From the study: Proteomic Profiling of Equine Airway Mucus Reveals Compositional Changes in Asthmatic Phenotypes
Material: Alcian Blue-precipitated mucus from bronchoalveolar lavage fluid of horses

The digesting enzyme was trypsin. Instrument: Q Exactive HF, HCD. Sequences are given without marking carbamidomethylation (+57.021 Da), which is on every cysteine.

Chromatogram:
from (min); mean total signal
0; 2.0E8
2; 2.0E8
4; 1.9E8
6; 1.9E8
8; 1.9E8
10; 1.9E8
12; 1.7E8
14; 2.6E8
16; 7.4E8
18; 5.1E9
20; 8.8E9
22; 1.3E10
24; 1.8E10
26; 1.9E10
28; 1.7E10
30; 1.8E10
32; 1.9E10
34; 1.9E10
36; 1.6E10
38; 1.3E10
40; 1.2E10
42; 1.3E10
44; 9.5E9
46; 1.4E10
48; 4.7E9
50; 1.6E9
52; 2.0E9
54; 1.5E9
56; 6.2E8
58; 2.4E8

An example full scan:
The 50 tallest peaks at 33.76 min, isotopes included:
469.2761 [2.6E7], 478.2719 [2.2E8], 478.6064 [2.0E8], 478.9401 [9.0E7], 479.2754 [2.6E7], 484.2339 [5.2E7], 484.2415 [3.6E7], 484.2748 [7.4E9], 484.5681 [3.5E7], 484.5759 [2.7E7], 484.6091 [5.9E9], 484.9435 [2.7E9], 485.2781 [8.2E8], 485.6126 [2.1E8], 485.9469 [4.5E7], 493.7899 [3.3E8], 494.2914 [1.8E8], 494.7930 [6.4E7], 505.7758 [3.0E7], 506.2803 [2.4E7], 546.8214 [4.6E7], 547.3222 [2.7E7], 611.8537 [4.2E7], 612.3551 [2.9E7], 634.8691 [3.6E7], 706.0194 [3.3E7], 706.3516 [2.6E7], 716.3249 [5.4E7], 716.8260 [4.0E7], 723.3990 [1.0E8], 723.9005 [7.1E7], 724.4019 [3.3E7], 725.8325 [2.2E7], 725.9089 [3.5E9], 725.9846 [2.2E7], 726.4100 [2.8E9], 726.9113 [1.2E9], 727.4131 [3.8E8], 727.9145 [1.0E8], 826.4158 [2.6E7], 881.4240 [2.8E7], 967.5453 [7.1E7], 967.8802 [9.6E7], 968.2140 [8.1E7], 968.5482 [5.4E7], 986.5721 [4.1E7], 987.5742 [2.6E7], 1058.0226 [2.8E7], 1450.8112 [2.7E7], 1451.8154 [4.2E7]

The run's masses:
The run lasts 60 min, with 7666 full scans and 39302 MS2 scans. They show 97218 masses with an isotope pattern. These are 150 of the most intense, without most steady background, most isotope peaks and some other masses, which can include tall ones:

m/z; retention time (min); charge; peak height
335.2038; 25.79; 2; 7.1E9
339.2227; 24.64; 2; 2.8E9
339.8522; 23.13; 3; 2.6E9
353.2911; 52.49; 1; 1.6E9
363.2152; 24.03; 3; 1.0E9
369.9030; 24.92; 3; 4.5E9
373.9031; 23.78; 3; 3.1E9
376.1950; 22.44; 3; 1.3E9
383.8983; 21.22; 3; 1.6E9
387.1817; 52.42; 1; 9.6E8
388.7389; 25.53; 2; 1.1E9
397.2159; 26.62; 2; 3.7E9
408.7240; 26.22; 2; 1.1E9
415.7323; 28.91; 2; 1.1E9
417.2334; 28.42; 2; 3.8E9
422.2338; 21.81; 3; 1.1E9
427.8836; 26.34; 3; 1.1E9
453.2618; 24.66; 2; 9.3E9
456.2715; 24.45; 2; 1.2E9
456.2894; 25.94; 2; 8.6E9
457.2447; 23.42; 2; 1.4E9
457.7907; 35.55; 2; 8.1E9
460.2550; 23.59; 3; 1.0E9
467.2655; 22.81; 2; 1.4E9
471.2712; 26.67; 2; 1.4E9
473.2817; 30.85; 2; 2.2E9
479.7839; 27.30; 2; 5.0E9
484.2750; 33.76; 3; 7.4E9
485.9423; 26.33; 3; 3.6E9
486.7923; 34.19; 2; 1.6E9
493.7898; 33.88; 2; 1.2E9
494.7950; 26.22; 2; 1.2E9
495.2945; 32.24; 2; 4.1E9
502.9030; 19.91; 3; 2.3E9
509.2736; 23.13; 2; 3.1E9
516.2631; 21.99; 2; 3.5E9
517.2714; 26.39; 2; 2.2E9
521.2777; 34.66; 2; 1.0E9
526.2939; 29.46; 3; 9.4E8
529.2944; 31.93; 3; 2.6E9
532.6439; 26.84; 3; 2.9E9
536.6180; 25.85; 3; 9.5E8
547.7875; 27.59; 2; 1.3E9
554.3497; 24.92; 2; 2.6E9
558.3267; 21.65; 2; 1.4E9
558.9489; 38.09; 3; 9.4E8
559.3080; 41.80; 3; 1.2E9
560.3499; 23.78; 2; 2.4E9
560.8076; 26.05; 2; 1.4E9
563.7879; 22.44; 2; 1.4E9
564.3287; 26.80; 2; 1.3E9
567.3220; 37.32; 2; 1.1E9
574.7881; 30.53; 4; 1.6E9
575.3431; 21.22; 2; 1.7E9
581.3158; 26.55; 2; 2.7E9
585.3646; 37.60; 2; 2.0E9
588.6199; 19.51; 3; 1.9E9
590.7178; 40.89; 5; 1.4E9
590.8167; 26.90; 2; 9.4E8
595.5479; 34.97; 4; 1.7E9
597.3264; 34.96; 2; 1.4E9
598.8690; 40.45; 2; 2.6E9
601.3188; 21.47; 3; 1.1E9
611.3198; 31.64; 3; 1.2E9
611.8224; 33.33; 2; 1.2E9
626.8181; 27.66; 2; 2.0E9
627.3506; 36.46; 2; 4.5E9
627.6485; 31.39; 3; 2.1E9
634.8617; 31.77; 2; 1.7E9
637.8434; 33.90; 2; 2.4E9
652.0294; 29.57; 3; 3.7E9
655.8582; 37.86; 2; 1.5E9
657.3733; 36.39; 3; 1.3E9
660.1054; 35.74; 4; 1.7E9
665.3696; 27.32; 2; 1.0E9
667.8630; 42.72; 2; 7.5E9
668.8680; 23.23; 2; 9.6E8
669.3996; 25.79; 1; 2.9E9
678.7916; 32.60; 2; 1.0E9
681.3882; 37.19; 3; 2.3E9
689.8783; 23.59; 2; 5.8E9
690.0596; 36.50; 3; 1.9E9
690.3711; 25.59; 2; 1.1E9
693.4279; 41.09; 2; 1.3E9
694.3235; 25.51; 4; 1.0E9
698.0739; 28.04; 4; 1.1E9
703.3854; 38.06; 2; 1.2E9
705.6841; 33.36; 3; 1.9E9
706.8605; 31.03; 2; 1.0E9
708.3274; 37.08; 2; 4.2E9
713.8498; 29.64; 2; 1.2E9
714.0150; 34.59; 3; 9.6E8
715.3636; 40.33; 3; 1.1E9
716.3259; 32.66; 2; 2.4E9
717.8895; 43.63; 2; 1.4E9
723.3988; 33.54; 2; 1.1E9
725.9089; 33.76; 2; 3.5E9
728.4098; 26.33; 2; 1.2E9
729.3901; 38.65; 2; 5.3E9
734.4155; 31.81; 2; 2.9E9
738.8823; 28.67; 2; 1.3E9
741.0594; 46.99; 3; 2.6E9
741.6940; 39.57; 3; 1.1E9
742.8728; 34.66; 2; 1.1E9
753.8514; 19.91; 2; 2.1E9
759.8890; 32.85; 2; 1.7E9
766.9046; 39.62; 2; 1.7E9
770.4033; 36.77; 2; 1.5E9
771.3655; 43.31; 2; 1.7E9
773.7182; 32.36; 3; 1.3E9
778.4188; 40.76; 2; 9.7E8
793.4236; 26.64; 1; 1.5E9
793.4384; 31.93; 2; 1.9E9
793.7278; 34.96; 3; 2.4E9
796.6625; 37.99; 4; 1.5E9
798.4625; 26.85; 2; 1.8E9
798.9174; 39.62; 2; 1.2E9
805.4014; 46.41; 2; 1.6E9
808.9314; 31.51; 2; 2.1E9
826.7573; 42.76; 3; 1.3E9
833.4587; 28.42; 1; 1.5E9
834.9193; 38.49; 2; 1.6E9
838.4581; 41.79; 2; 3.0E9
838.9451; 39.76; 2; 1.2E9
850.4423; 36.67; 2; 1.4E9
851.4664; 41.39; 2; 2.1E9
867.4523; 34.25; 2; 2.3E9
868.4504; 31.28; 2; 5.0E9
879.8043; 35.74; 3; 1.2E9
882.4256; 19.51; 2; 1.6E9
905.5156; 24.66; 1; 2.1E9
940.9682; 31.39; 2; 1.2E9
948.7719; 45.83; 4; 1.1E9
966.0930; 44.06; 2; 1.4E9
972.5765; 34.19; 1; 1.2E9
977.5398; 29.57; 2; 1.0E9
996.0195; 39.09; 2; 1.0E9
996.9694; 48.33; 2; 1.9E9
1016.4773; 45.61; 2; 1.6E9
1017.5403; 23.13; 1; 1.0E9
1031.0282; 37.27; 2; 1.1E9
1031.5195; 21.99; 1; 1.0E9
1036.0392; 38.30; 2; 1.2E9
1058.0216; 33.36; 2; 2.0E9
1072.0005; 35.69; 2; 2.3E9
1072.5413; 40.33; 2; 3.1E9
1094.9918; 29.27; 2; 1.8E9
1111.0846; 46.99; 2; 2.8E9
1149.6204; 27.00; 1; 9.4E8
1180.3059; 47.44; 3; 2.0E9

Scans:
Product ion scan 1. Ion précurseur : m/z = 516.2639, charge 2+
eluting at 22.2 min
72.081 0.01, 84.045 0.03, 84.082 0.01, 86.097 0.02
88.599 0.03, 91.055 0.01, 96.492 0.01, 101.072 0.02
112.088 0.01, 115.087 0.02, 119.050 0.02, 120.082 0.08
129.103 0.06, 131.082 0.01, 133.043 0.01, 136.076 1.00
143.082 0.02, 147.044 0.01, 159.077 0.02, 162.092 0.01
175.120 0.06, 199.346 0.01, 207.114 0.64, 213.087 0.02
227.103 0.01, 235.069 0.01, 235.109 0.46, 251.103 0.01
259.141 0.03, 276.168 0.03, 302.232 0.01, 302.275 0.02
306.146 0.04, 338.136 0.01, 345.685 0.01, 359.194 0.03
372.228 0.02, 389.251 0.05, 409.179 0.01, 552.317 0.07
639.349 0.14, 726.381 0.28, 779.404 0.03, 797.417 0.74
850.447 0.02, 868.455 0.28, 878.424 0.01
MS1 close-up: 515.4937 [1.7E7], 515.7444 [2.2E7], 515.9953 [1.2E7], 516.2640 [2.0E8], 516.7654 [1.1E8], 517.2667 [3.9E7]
Proposed peptides:
1) YAASSYLTR (99%)
Matched peaks: 175.120 y1 | 276.168 y2 | 389.251 y3 | 552.317 y4 | 639.349 y5 | 726.381 y6 | 797.417 y7 | 868.455 y8 | 235.109 b2 | 306.146 b3 | 259.141 y2-NH3 | 372.228 y3-NH3 | 779.404 y7-H2O | 850.447 y8-H2O | 207.114 a2 | 115.087 int AA-CO | 131.082 int AS-CO | 143.082 int AA | 159.077 int AS | 251.103 int SY | 338.136 int SSY | 86.097 immonium L/I | 112.088 immonium R-NH3 | 136.076 immonium Y

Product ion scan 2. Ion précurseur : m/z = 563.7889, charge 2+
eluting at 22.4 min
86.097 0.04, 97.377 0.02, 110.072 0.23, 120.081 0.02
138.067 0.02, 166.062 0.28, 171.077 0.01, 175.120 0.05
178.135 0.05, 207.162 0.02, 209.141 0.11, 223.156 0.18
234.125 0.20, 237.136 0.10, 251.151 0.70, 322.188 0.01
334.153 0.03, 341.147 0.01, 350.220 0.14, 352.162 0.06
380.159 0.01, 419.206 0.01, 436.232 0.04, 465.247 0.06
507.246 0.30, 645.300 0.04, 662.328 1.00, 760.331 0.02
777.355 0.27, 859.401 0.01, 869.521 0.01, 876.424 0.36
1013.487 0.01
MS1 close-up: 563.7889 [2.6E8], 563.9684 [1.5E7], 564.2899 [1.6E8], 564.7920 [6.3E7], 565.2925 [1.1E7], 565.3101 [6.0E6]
Proposed peptides:
1) LHVDPENFR (99%)
Matched peaks: 175.120 y1 | 322.188 y2 | 436.232 y3 | 662.328 y5 | 777.355 y6 | 876.424 y7 | 1013.487 y8 | 507.246 y8++ | 251.151 b2 | 350.220 b3 | 465.247 b4 | 419.206 y3-NH3 | 645.300 y5-NH3 | 760.331 y6-NH3 | 859.401 y7-NH3 | 223.156 a2 | 209.141 int HV-CO | 237.136 int HV | 341.147 int PEN | 352.162 int HVD | 86.097 immonium L/I | 110.072 immonium H | 120.081 immonium F

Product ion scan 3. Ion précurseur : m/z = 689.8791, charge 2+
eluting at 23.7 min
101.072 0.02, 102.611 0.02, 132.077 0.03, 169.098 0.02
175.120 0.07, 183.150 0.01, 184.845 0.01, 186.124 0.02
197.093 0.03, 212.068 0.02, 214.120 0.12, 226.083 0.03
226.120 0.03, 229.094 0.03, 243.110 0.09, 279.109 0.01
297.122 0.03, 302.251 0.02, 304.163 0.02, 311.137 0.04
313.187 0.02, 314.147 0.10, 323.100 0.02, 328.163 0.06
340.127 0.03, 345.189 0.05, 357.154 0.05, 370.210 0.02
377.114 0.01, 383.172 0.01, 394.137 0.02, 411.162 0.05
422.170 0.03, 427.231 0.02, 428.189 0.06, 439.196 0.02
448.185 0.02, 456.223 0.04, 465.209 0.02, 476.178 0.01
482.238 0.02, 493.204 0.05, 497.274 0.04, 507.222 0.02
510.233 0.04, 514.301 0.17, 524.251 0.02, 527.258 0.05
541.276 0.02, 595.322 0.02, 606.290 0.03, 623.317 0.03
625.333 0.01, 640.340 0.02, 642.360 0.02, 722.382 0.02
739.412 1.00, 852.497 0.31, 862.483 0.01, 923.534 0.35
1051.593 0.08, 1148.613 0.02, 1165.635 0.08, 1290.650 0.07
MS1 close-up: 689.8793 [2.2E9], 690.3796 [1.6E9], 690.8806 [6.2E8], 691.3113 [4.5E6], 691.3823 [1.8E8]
Proposed peptides:
1) VNNQALPQPIER (99%)
Matched peaks: 175.120 y1 | 304.163 y2 | 514.301 y4 | 642.360 y5 | 739.412 y6 | 370.210 y6++ | 852.497 y7 | 923.534 y8 | 1051.593 y9 | 1165.635 y10 | 214.120 b2 | 328.163 b3 | 456.223 b4 | 527.258 b5 | 640.340 b6 | 497.274 y4-NH3 | 625.333 y5-NH3 | 722.382 y6-NH3 | 1148.613 y10-NH3 | 197.093 b2-NH3 | 311.137 b3-NH3 | 439.196 b4-NH3 | 510.233 b5-NH3 | 623.317 b6-NH3 | 186.124 a2 | 226.120 int PQ | 229.094 int NN | 243.110 int NQ | 313.187 int QAL | 314.147 int NQA | 357.154 int NNQ | 427.231 int NQAL | 428.189 int NNQA | 101.072 immonium Q

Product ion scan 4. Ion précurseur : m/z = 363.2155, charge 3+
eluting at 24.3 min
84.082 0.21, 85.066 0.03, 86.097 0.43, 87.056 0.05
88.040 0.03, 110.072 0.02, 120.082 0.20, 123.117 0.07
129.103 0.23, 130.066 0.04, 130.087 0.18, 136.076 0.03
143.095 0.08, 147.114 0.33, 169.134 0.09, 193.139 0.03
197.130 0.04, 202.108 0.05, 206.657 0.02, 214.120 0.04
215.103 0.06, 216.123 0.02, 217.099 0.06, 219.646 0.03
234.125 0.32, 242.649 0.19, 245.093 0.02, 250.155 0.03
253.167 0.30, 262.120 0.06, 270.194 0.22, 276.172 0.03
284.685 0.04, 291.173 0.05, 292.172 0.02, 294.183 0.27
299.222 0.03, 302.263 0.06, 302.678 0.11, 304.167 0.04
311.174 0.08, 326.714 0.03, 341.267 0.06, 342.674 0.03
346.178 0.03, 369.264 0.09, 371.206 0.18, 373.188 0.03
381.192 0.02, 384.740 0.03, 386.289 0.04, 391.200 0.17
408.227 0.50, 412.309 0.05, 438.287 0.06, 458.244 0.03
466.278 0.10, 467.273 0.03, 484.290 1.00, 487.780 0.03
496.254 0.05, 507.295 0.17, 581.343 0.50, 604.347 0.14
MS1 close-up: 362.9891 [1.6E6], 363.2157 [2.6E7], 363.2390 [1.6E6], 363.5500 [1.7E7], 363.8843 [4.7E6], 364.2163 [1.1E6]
Proposed peptides:
1) LRVDPVNFK (99%)
Matched peaks: 147.114 y1 | 294.183 y2 | 408.227 y3 | 507.295 y4 | 604.347 y5 | 302.678 y5++ | 487.780 y8++ | 270.194 b2 | 369.264 b3 | 484.290 b4 | 242.649 b4++ | 581.343 b5 | 291.173 b5++ | 129.103 y1-H2O | 130.087 y1-NH3 | 276.172 y2-H2O | 391.200 y3-NH3 | 253.167 b2-NH3 | 466.278 b4-H2O | 341.267 a3 | 169.134 int PV-CO | 197.130 int PV | 214.120 int VN | 215.103 int VD | 234.125 int NF-CO | 262.120 int NF | 311.174 int PVN | 371.206 int RVD | 458.244 int PVNF | 84.082 immonium K-NH3 | 86.097 immonium L/I | 87.056 immonium N | 88.040 immonium D | 120.082 immonium F

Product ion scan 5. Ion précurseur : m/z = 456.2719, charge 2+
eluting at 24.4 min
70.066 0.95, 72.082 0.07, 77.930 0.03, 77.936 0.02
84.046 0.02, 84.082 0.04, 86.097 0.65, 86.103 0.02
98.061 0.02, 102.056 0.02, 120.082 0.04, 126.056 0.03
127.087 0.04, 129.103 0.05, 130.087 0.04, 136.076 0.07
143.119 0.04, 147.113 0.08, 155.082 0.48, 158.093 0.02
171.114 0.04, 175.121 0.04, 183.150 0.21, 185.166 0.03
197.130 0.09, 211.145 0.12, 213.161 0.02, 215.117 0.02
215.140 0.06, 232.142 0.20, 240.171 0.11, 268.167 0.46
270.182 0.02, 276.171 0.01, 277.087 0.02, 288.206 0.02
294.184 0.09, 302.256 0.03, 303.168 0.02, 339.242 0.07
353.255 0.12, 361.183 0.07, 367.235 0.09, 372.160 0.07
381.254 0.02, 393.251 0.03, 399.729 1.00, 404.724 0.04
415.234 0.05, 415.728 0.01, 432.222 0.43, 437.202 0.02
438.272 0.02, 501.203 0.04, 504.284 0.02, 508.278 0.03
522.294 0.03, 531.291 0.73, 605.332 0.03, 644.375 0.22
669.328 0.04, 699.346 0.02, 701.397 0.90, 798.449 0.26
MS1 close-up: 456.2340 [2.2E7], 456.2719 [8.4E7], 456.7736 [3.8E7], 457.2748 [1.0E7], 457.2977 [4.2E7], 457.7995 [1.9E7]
Proposed peptides:
1) LPGIVAEGR (99%)
Matched peaks: 175.121 y1 | 232.142 y2 | 361.183 y3 | 432.222 y4 | 531.291 y5 | 644.375 y6 | 701.397 y7 | 798.449 y8 | 399.729 y8++ | 211.145 b2 | 268.167 b3 | 381.254 b4 | 158.093 y1-NH3 | 215.117 y2-NH3 | 183.150 a2 | 240.171 a3 | 353.255 a4 | 127.087 int PG-CO | 143.119 int GI-CO | 155.082 int PG | 171.114 int GI | 185.166 int IV-CO | 213.161 int IV | 270.182 int GIV | 367.235 int PGIV | 438.272 int PGIVA | 70.066 immonium P | 72.082 immonium V | 84.046 immonium E-H2O | 86.097 immonium L/I | 102.056 immonium E

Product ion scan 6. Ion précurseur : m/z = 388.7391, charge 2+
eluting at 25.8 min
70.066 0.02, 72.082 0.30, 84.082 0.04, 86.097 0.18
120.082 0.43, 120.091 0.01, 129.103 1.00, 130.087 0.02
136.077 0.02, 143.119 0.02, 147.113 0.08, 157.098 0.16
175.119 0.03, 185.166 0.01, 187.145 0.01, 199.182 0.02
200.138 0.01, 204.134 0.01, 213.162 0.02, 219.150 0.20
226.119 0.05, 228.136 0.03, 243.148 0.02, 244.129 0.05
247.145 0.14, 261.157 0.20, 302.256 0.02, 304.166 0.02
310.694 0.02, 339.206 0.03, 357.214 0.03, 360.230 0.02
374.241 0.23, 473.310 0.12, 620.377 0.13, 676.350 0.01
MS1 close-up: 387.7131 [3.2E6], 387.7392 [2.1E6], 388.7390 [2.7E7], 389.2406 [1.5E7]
Proposed peptides:
1) GVFVLNK (99%)
Matched peaks: 147.113 y1 | 261.157 y2 | 374.241 y3 | 473.310 y4 | 620.377 y5 | 310.694 y5++ | 360.230 y6++ | 157.098 b2 | 304.166 b3 | 130.087 y1-NH3 | 243.148 y2-H2O | 244.129 y2-NH3 | 357.214 y3-NH3 | 129.103 a2 | 185.166 int VL-CO | 213.162 int VL | 219.150 int VF-CO | 228.136 int LN | 247.145 int VF | 72.082 immonium V | 84.082 immonium K-NH3 | 86.097 immonium L/I | 120.082 immonium F

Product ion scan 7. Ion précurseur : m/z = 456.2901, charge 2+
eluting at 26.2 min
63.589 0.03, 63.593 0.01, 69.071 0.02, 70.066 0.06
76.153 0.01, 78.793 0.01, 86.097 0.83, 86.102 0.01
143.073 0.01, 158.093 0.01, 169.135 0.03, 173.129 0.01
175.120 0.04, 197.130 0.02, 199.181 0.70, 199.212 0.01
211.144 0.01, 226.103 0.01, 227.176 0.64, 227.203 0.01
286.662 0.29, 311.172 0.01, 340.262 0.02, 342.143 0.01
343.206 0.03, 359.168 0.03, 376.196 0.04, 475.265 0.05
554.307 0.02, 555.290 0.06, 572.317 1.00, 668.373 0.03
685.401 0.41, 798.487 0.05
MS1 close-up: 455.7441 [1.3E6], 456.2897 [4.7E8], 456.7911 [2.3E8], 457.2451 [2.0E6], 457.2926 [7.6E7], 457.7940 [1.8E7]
Proposed peptides:
1) IIIPVNSR (99%)
Matched peaks: 175.120 y1 | 376.196 y3 | 475.265 y4 | 572.317 y5 | 286.662 y5++ | 685.401 y6 | 343.206 y6++ | 798.487 y7 | 227.176 b2 | 340.262 b3 | 158.093 y1-NH3 | 359.168 y3-NH3 | 554.307 y5-H2O | 555.290 y5-NH3 | 668.373 y6-NH3 | 199.181 a2 | 169.135 int PV-CO | 197.130 int PV | 211.144 int IP | 311.172 int PVN | 70.066 immonium P | 86.097 immonium L/I

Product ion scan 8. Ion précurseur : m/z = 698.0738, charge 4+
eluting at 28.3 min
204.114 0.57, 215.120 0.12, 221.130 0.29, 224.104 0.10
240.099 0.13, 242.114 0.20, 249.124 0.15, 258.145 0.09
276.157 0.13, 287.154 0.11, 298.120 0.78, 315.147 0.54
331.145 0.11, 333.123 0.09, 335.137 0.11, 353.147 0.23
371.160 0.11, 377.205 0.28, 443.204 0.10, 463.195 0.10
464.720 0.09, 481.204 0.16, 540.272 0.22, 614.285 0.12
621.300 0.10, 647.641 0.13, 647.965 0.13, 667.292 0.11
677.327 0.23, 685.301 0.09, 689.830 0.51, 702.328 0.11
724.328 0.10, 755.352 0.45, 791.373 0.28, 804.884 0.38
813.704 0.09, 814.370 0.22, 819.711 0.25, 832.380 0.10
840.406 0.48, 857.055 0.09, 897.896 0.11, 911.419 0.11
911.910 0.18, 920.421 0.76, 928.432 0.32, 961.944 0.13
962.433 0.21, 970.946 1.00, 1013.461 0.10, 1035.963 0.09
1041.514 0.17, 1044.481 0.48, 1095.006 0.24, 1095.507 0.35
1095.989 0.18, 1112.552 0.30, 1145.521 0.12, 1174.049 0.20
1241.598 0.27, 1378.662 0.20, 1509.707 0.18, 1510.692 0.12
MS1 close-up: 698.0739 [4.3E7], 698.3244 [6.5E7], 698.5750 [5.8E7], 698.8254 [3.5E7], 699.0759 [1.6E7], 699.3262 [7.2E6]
Proposed peptides:
1) WQQGTTFTCAVMHEALHNHYTEK (99%)
Matched peaks: 276.157 y2 | 377.205 y3 | 540.272 y4 | 677.327 y5 | 791.373 y6 | 928.432 y7 | 464.720 y7++ | 1041.514 y8 | 1112.552 y9 | 1241.598 y10 | 621.300 y10++ | 1378.662 y11 | 689.830 y11++ | 1509.707 y12 | 755.352 y12++ | 804.884 y13++ | 840.406 y14++ | 920.421 y15++ | 970.946 y16++ | 647.641 y16+++ | 1044.481 y17++ | 1095.006 y18++ | 1145.521 y19++ | 1174.049 y20++ | 315.147 b2 | 443.204 b3 | 702.328 b6 | 258.145 y2-H2O | 911.419 y15-H2O++ | 911.910 y15-NH3++ | 961.944 y16-H2O++ | 962.433 y16-NH3++ | 1035.963 y17-NH3++ | 298.120 b2-NH3 | 685.301 b6-NH3 | 287.154 a2 | 221.130 int TF-CO | 249.124 int TF | 331.145 int CAV | 333.123 int TCA | 1095.507 y18++ 13C

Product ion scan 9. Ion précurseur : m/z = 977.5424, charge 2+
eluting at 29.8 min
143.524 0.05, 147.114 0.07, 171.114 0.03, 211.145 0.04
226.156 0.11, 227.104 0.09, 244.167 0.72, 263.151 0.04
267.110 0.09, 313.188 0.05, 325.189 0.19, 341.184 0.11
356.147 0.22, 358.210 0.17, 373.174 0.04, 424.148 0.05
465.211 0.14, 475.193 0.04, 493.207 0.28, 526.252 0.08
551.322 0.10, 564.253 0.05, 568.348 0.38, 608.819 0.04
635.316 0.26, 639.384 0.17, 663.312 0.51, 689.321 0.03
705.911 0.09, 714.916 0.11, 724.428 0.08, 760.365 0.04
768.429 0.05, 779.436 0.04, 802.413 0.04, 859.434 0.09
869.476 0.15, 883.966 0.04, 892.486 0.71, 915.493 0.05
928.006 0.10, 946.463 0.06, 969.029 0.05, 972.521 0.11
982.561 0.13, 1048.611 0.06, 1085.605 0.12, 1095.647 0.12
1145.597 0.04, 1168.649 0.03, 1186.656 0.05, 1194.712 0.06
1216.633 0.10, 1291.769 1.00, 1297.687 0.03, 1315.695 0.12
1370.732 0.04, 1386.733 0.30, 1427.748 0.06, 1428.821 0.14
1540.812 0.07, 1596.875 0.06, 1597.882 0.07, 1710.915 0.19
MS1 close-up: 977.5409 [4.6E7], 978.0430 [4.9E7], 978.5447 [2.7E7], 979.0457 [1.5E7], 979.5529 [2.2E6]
Proposed peptides:
1) VAPEEHPVLLTEAPLNPK (99%)
Matched peaks: 147.114 y1 | 244.167 y2 | 358.210 y3 | 568.348 y5 | 639.384 y6 | 768.429 y7 | 869.476 y8 | 982.561 y9 | 1095.647 y10 | 1194.712 y11 | 1291.769 y12 | 1428.821 y13 | 714.916 y13++ | 779.436 y14++ | 892.486 y16++ | 928.006 y17++ | 171.114 b2 | 526.252 b5 | 663.312 b6 | 760.365 b7 | 859.434 b8 | 972.521 b9 | 1085.605 b10 | 1186.656 b11 | 1315.695 b12 | 1386.733 b13 | 1596.875 b15 | 1710.915 b16 | 226.156 y2-H2O | 341.184 y3-NH3 | 551.322 y5-NH3 | 705.911 y13-H2O++ | 883.966 y16-NH3++ | 1168.649 b11-H2O | 1297.687 b12-H2O | 635.316 a6 | 969.029 parent-NH3++ | 211.145 int PL | 227.104 int PE | 267.110 int EH | 325.189 int PLN | 356.147 int PEE | 493.207 int PEEH | 1597.882 b15 13C

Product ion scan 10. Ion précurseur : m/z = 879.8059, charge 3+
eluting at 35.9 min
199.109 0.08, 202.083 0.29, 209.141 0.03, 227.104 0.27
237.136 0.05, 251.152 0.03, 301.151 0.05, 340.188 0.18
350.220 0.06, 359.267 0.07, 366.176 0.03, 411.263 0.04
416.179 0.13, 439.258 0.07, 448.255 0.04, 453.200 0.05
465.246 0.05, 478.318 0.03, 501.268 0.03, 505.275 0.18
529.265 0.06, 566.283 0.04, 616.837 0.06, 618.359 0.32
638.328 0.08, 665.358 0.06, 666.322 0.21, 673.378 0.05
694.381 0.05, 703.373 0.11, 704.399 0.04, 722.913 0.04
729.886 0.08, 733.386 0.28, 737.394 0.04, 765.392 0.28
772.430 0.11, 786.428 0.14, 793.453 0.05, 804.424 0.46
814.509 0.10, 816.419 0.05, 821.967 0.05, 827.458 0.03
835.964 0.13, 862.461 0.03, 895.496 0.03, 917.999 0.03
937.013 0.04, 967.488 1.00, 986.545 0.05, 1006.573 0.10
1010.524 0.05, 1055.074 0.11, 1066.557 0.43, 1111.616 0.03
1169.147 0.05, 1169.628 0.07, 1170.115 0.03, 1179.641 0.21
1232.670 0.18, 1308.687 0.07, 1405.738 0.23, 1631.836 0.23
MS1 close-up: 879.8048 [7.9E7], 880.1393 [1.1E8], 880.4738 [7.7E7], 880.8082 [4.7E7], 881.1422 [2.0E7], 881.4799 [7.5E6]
Proposed peptides:
1) SNVDLHVLKPEPELVYADLGSSVR (99%)
Matched peaks: 448.255 y4 | 505.275 y5 | 618.359 y6 | 733.386 y7 | 804.424 y8 | 967.488 y9 | 1066.557 y10 | 1179.641 y11 | 1308.687 y12 | 1405.738 y13 | 703.373 y13++ | 1631.836 y15 | 816.419 y15++ | 937.013 y17++ | 986.545 y18++ | 1055.074 y19++ | 1111.616 y20++ | 202.083 b2 | 301.151 b3 | 416.179 b4 | 529.265 b5 | 666.322 b6 | 765.392 b7 | 1006.573 b9 | 1232.670 b11 | 616.837 b11++ | 665.358 b12++ | 729.886 b13++ | 786.428 b14++ | 835.964 b15++ | 1010.524 b18++ | 501.268 a5 | 638.328 a6 | 737.394 a7 | 199.109 int PE-CO | 209.141 int HV-CO | 227.104 int PE | 237.136 int HV | 251.152 int LH | 340.188 int PEL | 350.220 int LHV | 366.176 int DLH | 439.258 int PELV | 453.200 int PEPE | 465.246 int VDLH | 478.318 int HVLK | 566.283 int PEPEL

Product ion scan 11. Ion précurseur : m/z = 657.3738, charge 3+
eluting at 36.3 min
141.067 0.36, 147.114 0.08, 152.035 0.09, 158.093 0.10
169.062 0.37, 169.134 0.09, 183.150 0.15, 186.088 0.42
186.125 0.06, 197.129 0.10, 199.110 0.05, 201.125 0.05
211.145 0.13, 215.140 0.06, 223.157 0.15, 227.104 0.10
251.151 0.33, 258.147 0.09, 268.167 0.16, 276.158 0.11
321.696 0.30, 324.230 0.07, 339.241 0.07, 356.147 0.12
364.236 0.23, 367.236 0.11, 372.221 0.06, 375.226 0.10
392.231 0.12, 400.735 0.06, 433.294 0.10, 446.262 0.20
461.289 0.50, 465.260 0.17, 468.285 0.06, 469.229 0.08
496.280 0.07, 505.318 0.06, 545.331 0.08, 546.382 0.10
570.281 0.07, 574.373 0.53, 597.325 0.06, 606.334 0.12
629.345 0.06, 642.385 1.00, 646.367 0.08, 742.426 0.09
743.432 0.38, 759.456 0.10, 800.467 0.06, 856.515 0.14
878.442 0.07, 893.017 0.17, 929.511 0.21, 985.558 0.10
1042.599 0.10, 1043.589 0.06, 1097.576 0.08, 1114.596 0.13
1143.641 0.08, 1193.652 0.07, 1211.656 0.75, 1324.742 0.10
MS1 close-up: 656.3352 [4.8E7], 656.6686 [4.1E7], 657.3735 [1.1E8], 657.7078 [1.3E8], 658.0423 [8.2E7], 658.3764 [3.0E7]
Proposed peptides:
1) ANPILHIPEELTPVAVEK (99%)
Matched peaks: 147.114 y1 | 276.158 y2 | 375.226 y3 | 446.262 y4 | 545.331 y5 | 642.385 y6 | 321.696 y6++ | 743.432 y7 | 372.221 y7++ | 1211.656 y11 | 606.334 y11++ | 1324.742 y12 | 893.017 y16++ | 186.088 b2 | 646.367 b6 | 759.456 b7 | 856.515 b8 | 985.558 b9 | 1114.596 b10 | 258.147 y2-H2O | 1193.652 y11-H2O | 597.325 y11-H2O++ | 169.062 b2-NH3 | 629.345 b6-NH3 | 742.426 b7-NH3 | 1097.576 b10-NH3 | 158.093 a2 | 169.134 int PV-CO | 183.150 int PI-CO | 197.129 int PV | 199.110 int TP | 211.145 int PI | 215.140 int LT | 223.157 int LH-CO | 227.104 int PE | 251.151 int LH | 268.167 int PVA | 324.230 int PIL | 356.147 int PEE | 364.236 int ILH | 367.236 int PVAV | 461.289 int PILH | 469.229 int IPEE | 496.280 int PVAVE | 570.281 int PEELT | 574.373 int PILHI

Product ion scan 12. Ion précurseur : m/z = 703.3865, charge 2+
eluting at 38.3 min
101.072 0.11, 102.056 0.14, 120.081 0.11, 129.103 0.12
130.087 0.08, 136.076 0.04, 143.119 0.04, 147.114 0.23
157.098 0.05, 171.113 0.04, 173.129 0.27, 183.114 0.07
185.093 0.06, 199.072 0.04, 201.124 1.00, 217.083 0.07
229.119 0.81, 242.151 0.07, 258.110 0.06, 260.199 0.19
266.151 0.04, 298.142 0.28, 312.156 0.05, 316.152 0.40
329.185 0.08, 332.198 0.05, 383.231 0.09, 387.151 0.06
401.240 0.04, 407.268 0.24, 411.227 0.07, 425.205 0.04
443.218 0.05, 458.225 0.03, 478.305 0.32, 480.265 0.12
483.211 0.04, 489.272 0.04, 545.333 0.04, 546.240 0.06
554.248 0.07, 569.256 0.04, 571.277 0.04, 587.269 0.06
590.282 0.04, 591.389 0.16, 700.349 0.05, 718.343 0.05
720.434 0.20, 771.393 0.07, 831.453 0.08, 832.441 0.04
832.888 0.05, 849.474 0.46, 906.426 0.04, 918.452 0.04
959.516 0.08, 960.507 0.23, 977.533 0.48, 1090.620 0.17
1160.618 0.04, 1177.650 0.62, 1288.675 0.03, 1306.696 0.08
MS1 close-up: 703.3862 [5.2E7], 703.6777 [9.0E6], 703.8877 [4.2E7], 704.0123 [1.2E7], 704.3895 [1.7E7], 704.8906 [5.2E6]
Proposed peptides:
1) VESLQEEIAFLK (99%)
Matched peaks: 147.114 y1 | 260.199 y2 | 407.268 y3 | 478.305 y4 | 591.389 y5 | 720.434 y6 | 849.474 y7 | 977.533 y8 | 489.272 y8++ | 1090.620 y9 | 1177.650 y10 | 1306.696 y11 | 229.119 b2 | 316.152 b3 | 129.103 y1-H2O | 130.087 y1-NH3 | 959.516 y8-H2O | 960.507 y8-NH3 | 480.265 y8-H2O++ | 1160.618 y10-NH3 | 1288.675 y11-H2O | 298.142 b3-H2O | 411.227 b4-H2O | 201.124 a2 | 199.072 int ES-H2O | 217.083 int ES | 242.151 int LQ | 258.110 int QE | 329.185 int SLQ | 332.198 int IAF | 387.151 int QEE | 443.218 int EEIA | 458.225 int ESLQ | 101.072 immonium Q | 102.056 immonium E | 120.081 immonium F

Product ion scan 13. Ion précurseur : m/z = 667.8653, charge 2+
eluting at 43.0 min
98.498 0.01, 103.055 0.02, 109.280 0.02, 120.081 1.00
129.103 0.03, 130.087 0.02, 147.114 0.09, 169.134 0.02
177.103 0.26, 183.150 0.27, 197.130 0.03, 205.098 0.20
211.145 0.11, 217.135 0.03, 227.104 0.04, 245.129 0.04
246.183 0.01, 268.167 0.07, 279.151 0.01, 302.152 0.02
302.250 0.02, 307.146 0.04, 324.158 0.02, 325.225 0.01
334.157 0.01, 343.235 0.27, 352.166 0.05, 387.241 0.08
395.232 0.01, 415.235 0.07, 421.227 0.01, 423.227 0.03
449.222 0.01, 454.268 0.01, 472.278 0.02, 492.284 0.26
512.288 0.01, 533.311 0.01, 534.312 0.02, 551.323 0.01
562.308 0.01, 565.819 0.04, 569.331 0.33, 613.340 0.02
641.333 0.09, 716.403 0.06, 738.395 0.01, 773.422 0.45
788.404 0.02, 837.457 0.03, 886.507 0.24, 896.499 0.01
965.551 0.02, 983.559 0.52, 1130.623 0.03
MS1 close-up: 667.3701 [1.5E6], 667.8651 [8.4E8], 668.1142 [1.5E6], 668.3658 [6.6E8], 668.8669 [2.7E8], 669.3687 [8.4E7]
Proposed peptides:
1) GFFPLGFPEPVK (99%)
Matched peaks: 147.114 y1 | 246.183 y2 | 343.235 y3 | 472.278 y4 | 569.331 y5 | 716.403 y6 | 773.422 y7 | 886.507 y8 | 983.559 y9 | 492.284 y9++ | 1130.623 y10 | 565.819 y10++ | 205.098 b2 | 352.166 b3 | 449.222 b4 | 562.308 b5 | 129.103 y1-H2O | 130.087 y1-NH3 | 325.225 y3-H2O | 454.268 y4-H2O | 551.323 y5-H2O | 965.551 y9-H2O | 334.157 b3-H2O | 177.103 a2 | 421.227 a4 | 534.312 a5 | 169.134 int PV-CO | 183.150 int PL-CO | 197.130 int PV | 211.145 int PL | 217.135 int FP-CO | 227.104 int PE | 245.129 int FP | 268.167 int PLG | 302.152 int GFP | 324.158 int PEP | 415.235 int FPLG | 423.227 int PEPV | 512.288 int PLGFP | 641.333 int PLGFPE | 120.081 immonium F

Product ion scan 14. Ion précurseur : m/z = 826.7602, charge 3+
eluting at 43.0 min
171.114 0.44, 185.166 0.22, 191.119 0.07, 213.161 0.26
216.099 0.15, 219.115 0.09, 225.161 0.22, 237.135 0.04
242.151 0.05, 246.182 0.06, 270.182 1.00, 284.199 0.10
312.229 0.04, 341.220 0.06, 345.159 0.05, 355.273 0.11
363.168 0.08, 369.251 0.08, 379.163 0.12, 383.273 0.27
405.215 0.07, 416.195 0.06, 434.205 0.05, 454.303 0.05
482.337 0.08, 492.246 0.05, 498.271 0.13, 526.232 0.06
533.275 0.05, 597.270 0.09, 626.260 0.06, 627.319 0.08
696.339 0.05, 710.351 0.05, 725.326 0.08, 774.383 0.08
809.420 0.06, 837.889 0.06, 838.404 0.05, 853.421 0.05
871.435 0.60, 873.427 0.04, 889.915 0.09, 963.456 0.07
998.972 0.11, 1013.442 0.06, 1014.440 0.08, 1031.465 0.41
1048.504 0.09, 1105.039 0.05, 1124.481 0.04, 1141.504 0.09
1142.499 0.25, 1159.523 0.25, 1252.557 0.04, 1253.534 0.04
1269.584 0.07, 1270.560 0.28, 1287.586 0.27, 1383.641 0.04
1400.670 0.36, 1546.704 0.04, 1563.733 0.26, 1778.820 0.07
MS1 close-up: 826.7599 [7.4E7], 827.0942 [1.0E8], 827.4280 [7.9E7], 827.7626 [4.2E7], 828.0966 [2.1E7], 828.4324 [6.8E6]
Proposed peptides:
1) GLVLVAFSQYLQQCPFEDHVK (99%)
Matched peaks: 246.182 y2 | 498.271 y4 | 627.319 y5 | 774.383 y6 | 871.435 y7 | 1031.465 y8 | 1159.523 y9 | 1287.586 y10 | 1400.670 y11 | 1563.733 y12 | 1778.820 y14 | 889.915 y14++ | 963.456 y15++ | 998.972 y16++ | 1048.504 y17++ | 1105.039 y18++ | 171.114 b2 | 270.182 b3 | 482.337 b5 | 853.421 y7-H2O | 1014.440 y8-NH3 | 1142.499 y9-NH3 | 1269.584 y10-H2O | 1270.560 y10-NH3 | 1383.641 y11-NH3 | 1546.704 y12-NH3 | 837.889 y13-NH3++ | 185.166 int LV-CO | 191.119 int AF-CO | 213.161 int LV | 216.099 int SQ | 219.115 int AF | 237.135 int HV | 242.151 int LQ | 284.199 int LVA | 312.229 int VLV | 345.159 int FSQ-H2O | 363.168 int FSQ | 379.163 int SQY | 405.215 int QYL | 434.205 int AFSQ | 492.246 int SQYL | 526.232 int FSQY | 533.275 int QYLQ | 626.260 int PFEDH | 725.326 int PFEDHV

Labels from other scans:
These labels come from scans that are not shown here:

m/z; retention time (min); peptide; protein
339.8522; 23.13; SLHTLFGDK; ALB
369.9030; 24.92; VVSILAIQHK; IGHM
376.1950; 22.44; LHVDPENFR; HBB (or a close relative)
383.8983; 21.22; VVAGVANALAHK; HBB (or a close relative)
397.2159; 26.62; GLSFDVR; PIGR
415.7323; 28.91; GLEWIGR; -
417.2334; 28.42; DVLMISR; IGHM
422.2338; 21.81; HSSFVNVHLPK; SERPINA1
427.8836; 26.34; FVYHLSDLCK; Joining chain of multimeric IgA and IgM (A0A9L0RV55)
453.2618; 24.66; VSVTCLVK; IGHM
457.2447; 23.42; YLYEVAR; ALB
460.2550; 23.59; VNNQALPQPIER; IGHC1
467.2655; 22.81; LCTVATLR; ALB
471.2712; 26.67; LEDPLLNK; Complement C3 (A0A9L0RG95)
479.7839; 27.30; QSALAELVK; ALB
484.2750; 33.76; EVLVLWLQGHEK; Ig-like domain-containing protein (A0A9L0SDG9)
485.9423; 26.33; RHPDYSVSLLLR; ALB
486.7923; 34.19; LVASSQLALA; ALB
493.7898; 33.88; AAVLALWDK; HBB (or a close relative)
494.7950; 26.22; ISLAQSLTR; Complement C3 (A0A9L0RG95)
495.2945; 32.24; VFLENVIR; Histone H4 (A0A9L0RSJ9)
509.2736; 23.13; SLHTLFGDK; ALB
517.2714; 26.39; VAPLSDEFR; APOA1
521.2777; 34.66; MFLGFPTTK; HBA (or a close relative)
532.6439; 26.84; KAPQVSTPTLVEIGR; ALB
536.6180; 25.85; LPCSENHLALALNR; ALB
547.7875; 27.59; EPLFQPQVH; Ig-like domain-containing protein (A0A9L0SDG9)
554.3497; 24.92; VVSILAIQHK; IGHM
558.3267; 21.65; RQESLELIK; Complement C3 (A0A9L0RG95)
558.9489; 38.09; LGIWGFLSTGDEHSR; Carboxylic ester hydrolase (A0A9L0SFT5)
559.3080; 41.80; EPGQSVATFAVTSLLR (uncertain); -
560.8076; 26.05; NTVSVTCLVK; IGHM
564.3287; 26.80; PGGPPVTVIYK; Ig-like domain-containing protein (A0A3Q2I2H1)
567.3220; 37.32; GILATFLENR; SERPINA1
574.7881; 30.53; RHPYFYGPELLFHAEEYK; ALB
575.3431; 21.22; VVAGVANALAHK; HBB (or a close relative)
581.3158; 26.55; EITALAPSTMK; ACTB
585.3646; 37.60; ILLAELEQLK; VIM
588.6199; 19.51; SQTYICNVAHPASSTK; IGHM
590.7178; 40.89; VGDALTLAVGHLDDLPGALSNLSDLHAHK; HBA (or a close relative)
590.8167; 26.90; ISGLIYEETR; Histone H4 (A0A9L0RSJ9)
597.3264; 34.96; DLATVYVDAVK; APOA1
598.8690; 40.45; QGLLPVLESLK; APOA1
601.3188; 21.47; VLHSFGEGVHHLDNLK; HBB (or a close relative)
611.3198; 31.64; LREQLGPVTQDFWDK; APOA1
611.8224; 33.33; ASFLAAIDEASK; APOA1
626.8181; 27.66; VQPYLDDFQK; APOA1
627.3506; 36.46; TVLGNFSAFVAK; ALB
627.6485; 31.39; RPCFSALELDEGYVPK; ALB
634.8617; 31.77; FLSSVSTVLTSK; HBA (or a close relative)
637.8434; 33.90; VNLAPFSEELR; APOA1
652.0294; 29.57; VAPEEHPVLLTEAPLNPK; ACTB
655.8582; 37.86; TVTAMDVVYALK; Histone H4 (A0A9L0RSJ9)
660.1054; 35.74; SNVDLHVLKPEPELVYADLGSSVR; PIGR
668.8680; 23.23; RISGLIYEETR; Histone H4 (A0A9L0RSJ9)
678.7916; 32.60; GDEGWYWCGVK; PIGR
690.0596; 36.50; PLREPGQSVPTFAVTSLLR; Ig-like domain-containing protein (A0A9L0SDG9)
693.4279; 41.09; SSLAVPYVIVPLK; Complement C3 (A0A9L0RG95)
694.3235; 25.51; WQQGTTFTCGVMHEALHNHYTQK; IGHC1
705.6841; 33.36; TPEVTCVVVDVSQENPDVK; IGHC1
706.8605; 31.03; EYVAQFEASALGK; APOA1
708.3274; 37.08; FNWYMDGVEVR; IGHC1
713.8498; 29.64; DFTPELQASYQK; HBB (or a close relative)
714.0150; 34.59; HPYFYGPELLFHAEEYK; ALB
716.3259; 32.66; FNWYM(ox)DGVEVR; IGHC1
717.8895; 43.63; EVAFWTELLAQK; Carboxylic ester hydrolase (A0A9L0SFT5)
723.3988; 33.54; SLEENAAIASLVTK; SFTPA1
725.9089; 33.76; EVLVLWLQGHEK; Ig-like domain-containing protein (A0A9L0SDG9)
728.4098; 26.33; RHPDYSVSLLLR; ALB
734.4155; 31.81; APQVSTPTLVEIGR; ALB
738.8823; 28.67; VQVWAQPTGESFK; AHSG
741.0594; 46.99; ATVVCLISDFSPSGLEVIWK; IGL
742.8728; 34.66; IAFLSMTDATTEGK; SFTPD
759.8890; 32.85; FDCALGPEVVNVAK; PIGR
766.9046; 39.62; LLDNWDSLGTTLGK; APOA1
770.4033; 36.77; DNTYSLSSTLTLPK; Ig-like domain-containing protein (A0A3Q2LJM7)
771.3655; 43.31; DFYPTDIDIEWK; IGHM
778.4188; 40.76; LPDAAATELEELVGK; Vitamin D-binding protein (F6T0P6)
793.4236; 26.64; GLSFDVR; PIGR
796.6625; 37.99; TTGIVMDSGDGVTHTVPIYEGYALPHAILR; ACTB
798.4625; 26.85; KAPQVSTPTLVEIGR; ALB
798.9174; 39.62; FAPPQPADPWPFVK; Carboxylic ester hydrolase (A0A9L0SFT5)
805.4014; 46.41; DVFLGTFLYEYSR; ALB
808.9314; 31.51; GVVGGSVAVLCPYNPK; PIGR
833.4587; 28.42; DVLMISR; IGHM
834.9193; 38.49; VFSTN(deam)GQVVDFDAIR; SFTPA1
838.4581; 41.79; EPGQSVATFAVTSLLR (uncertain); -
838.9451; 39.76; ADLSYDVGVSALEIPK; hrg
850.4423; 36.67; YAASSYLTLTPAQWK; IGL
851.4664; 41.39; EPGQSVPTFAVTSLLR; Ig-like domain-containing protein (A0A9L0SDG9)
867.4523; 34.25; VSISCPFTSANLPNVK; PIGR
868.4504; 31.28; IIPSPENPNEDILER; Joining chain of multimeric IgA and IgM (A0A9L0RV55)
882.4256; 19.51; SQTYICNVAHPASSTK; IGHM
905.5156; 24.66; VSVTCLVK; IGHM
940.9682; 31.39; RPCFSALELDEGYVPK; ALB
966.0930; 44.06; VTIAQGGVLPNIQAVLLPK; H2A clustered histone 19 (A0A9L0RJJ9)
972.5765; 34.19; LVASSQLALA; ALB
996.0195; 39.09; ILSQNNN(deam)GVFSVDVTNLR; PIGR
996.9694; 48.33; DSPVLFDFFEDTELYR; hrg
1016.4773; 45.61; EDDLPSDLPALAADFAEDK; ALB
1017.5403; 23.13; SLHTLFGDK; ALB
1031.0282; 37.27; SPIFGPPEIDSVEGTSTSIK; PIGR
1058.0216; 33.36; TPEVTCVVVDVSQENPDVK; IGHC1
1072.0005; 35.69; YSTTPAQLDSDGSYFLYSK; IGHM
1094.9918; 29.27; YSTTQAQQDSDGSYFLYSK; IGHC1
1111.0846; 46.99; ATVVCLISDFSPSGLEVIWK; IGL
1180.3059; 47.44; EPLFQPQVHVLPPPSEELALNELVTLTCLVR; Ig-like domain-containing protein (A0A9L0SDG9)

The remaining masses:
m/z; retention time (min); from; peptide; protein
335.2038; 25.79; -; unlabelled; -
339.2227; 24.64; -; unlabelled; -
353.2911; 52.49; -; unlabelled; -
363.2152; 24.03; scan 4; LRVDPVNFK; HBA (or a close relative)
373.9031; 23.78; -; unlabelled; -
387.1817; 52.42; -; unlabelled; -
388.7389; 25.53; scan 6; GVFVLNK; Complement C3 (A0A9L0RG95)
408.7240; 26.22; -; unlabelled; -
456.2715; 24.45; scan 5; LPGIVAEGR; SERPINC1
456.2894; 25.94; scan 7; IIIPVNSR; Joining chain of multimeric IgA and IgM (A0A9L0RV55)
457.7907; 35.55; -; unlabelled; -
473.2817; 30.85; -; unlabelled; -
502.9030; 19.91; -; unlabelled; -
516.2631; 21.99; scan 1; YAASSYLTR; IGL
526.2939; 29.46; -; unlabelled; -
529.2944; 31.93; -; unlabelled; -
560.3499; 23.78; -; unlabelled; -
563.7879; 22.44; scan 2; LHVDPENFR; HBB (or a close relative)
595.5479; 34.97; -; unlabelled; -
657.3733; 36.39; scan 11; ANPILHIPEELTPVAVEK; Carboxylic ester hydrolase (A0A9L0SFT5)
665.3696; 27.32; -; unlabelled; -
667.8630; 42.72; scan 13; GFFPLGFPEPVK; Ig-like domain-containing protein (A0A9L0SDG9)
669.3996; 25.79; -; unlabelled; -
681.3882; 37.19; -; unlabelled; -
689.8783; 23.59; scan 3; VNNQALPQPIER; IGHC1
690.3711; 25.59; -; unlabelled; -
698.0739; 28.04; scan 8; WQQGTTFTCAVMHEALHNHYTEK; IGHM
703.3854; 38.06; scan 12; VESLQEEIAFLK; VIM
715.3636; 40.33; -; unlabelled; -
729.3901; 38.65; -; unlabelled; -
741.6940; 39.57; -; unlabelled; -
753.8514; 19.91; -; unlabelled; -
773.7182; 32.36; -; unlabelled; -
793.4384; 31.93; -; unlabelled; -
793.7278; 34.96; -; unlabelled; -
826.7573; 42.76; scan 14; GLVLVAFSQYLQQCPFEDHVK; ALB
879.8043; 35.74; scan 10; SNVDLHVLKPEPELVYADLGSSVR; PIGR
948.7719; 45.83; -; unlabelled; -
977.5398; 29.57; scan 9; VAPEEHPVLLTEAPLNPK; ACTB
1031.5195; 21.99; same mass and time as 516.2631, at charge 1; YAASSYLTR; IGL
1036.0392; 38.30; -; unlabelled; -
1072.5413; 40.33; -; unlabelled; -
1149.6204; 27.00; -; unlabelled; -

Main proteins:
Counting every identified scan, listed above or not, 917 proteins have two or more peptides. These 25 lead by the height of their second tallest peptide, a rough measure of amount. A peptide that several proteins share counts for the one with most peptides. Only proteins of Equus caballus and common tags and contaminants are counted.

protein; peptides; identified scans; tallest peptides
Ig-like domain-containing protein (A0A9L0SDG9); 51; 492; 7.5E9 7.4E9 2.1E9
Albumin (ALB, P35747); 77; 398; 7.3E9 5.0E9 4.5E9
Joining chain of multimeric IgA and IgM (A0A9L0RV55); 8; 101; 8.6E9 5.0E9 1.1E9
Immunoglobulin gamma 1 heavy chain constant region (IGHC1, Q95M34); 38; 294; 5.8E9 4.5E9 4.2E9
Immunoglobulin heavy constant mu (IGHM, A0A5F5PLA4); 45; 231; 9.3E9 4.5E9 3.8E9
Immmunoglobulin lambda light chain variable region (IGL, A0A0A1E470); 37; 162; 3.5E9 2.8E9 1.9E8
Actin, cytoplasmic 1 (ACTB, P60708); 43; 224; 3.7E9 2.7E9 2.6E9
Immunoglobulin heavy constant mu (IGHM, H9GZQ9); 24; 91; 2.9E9 2.5E9 1.4E9
H2A clustered histone 19 (A0A9L0RJJ9); 14; 36; 4.0E9 2.5E9 1.4E9
Apolipoprotein A-I (APOA1, A0A9L0RR06); 26; 107; 2.6E9 2.4E9 2.0E9
Polymeric immunoglobulin receptor (PIGR, A0A9L0T780); 44; 174; 3.7E9 2.3E9 2.1E9
Histone H4 (A0A9L0RSJ9); 10; 67; 4.1E9 1.5E9 9.6E8
Complement C3 (C3, A0A9L0RG95); 122; 483; 1.4E9 1.4E9 1.3E9
Hemoglobin subunit alpha (HBA, P01958); 14; 84; 1.7E9 1.4E9 1.0E9
Hemoglobin subunit beta (HBB, P02062); 21; 80; 1.7E9 1.4E9 1.2E9
Carboxylic ester hydrolase (LOC100050685, A0A9L0SFT5); 35; 134; 1.4E9 1.3E9 1.2E9
Vimentin (VIM, F7B5C4); 37; 147; 2.0E9 1.2E9 7.3E8
Histidine-rich glycoprotein (hrg, A0A915VF08); 35; 112; 1.9E9 1.2E9 7.4E8
Serpin family A member 1 (SERPINA1, A0A5F5PRE7); 30; 85; 1.1E9 1.1E9 8.3E8
Pulmonary surfactant-associated protein A (SFTPA1, Q95L88); 19; 71; 1.6E9 1.1E9 1.2E8
Histone H2B (H2AC8, A0A9L0R2L2); 10; 53; 5.8E9 1.1E9 8.1E8
Surfactant protein D (SFTPD, A0A9L0SW71); 6; 22; 1.1E9 9.0E8 5.7E8
Immmunoglobulin lambda light chain variable region (IGL, A0A0A1E6F3); 10; 27; 1.4E9 8.4E8 2.1E8
Alpha-2-HS-glycoprotein (AHSG, A0A5F5Q0V8); 18; 51; 1.3E9 7.8E8 6.2E8
Ig-like domain-containing protein (A0A3Q2LJM7); 5; 17; 1.5E9 7.4E8 2.6E7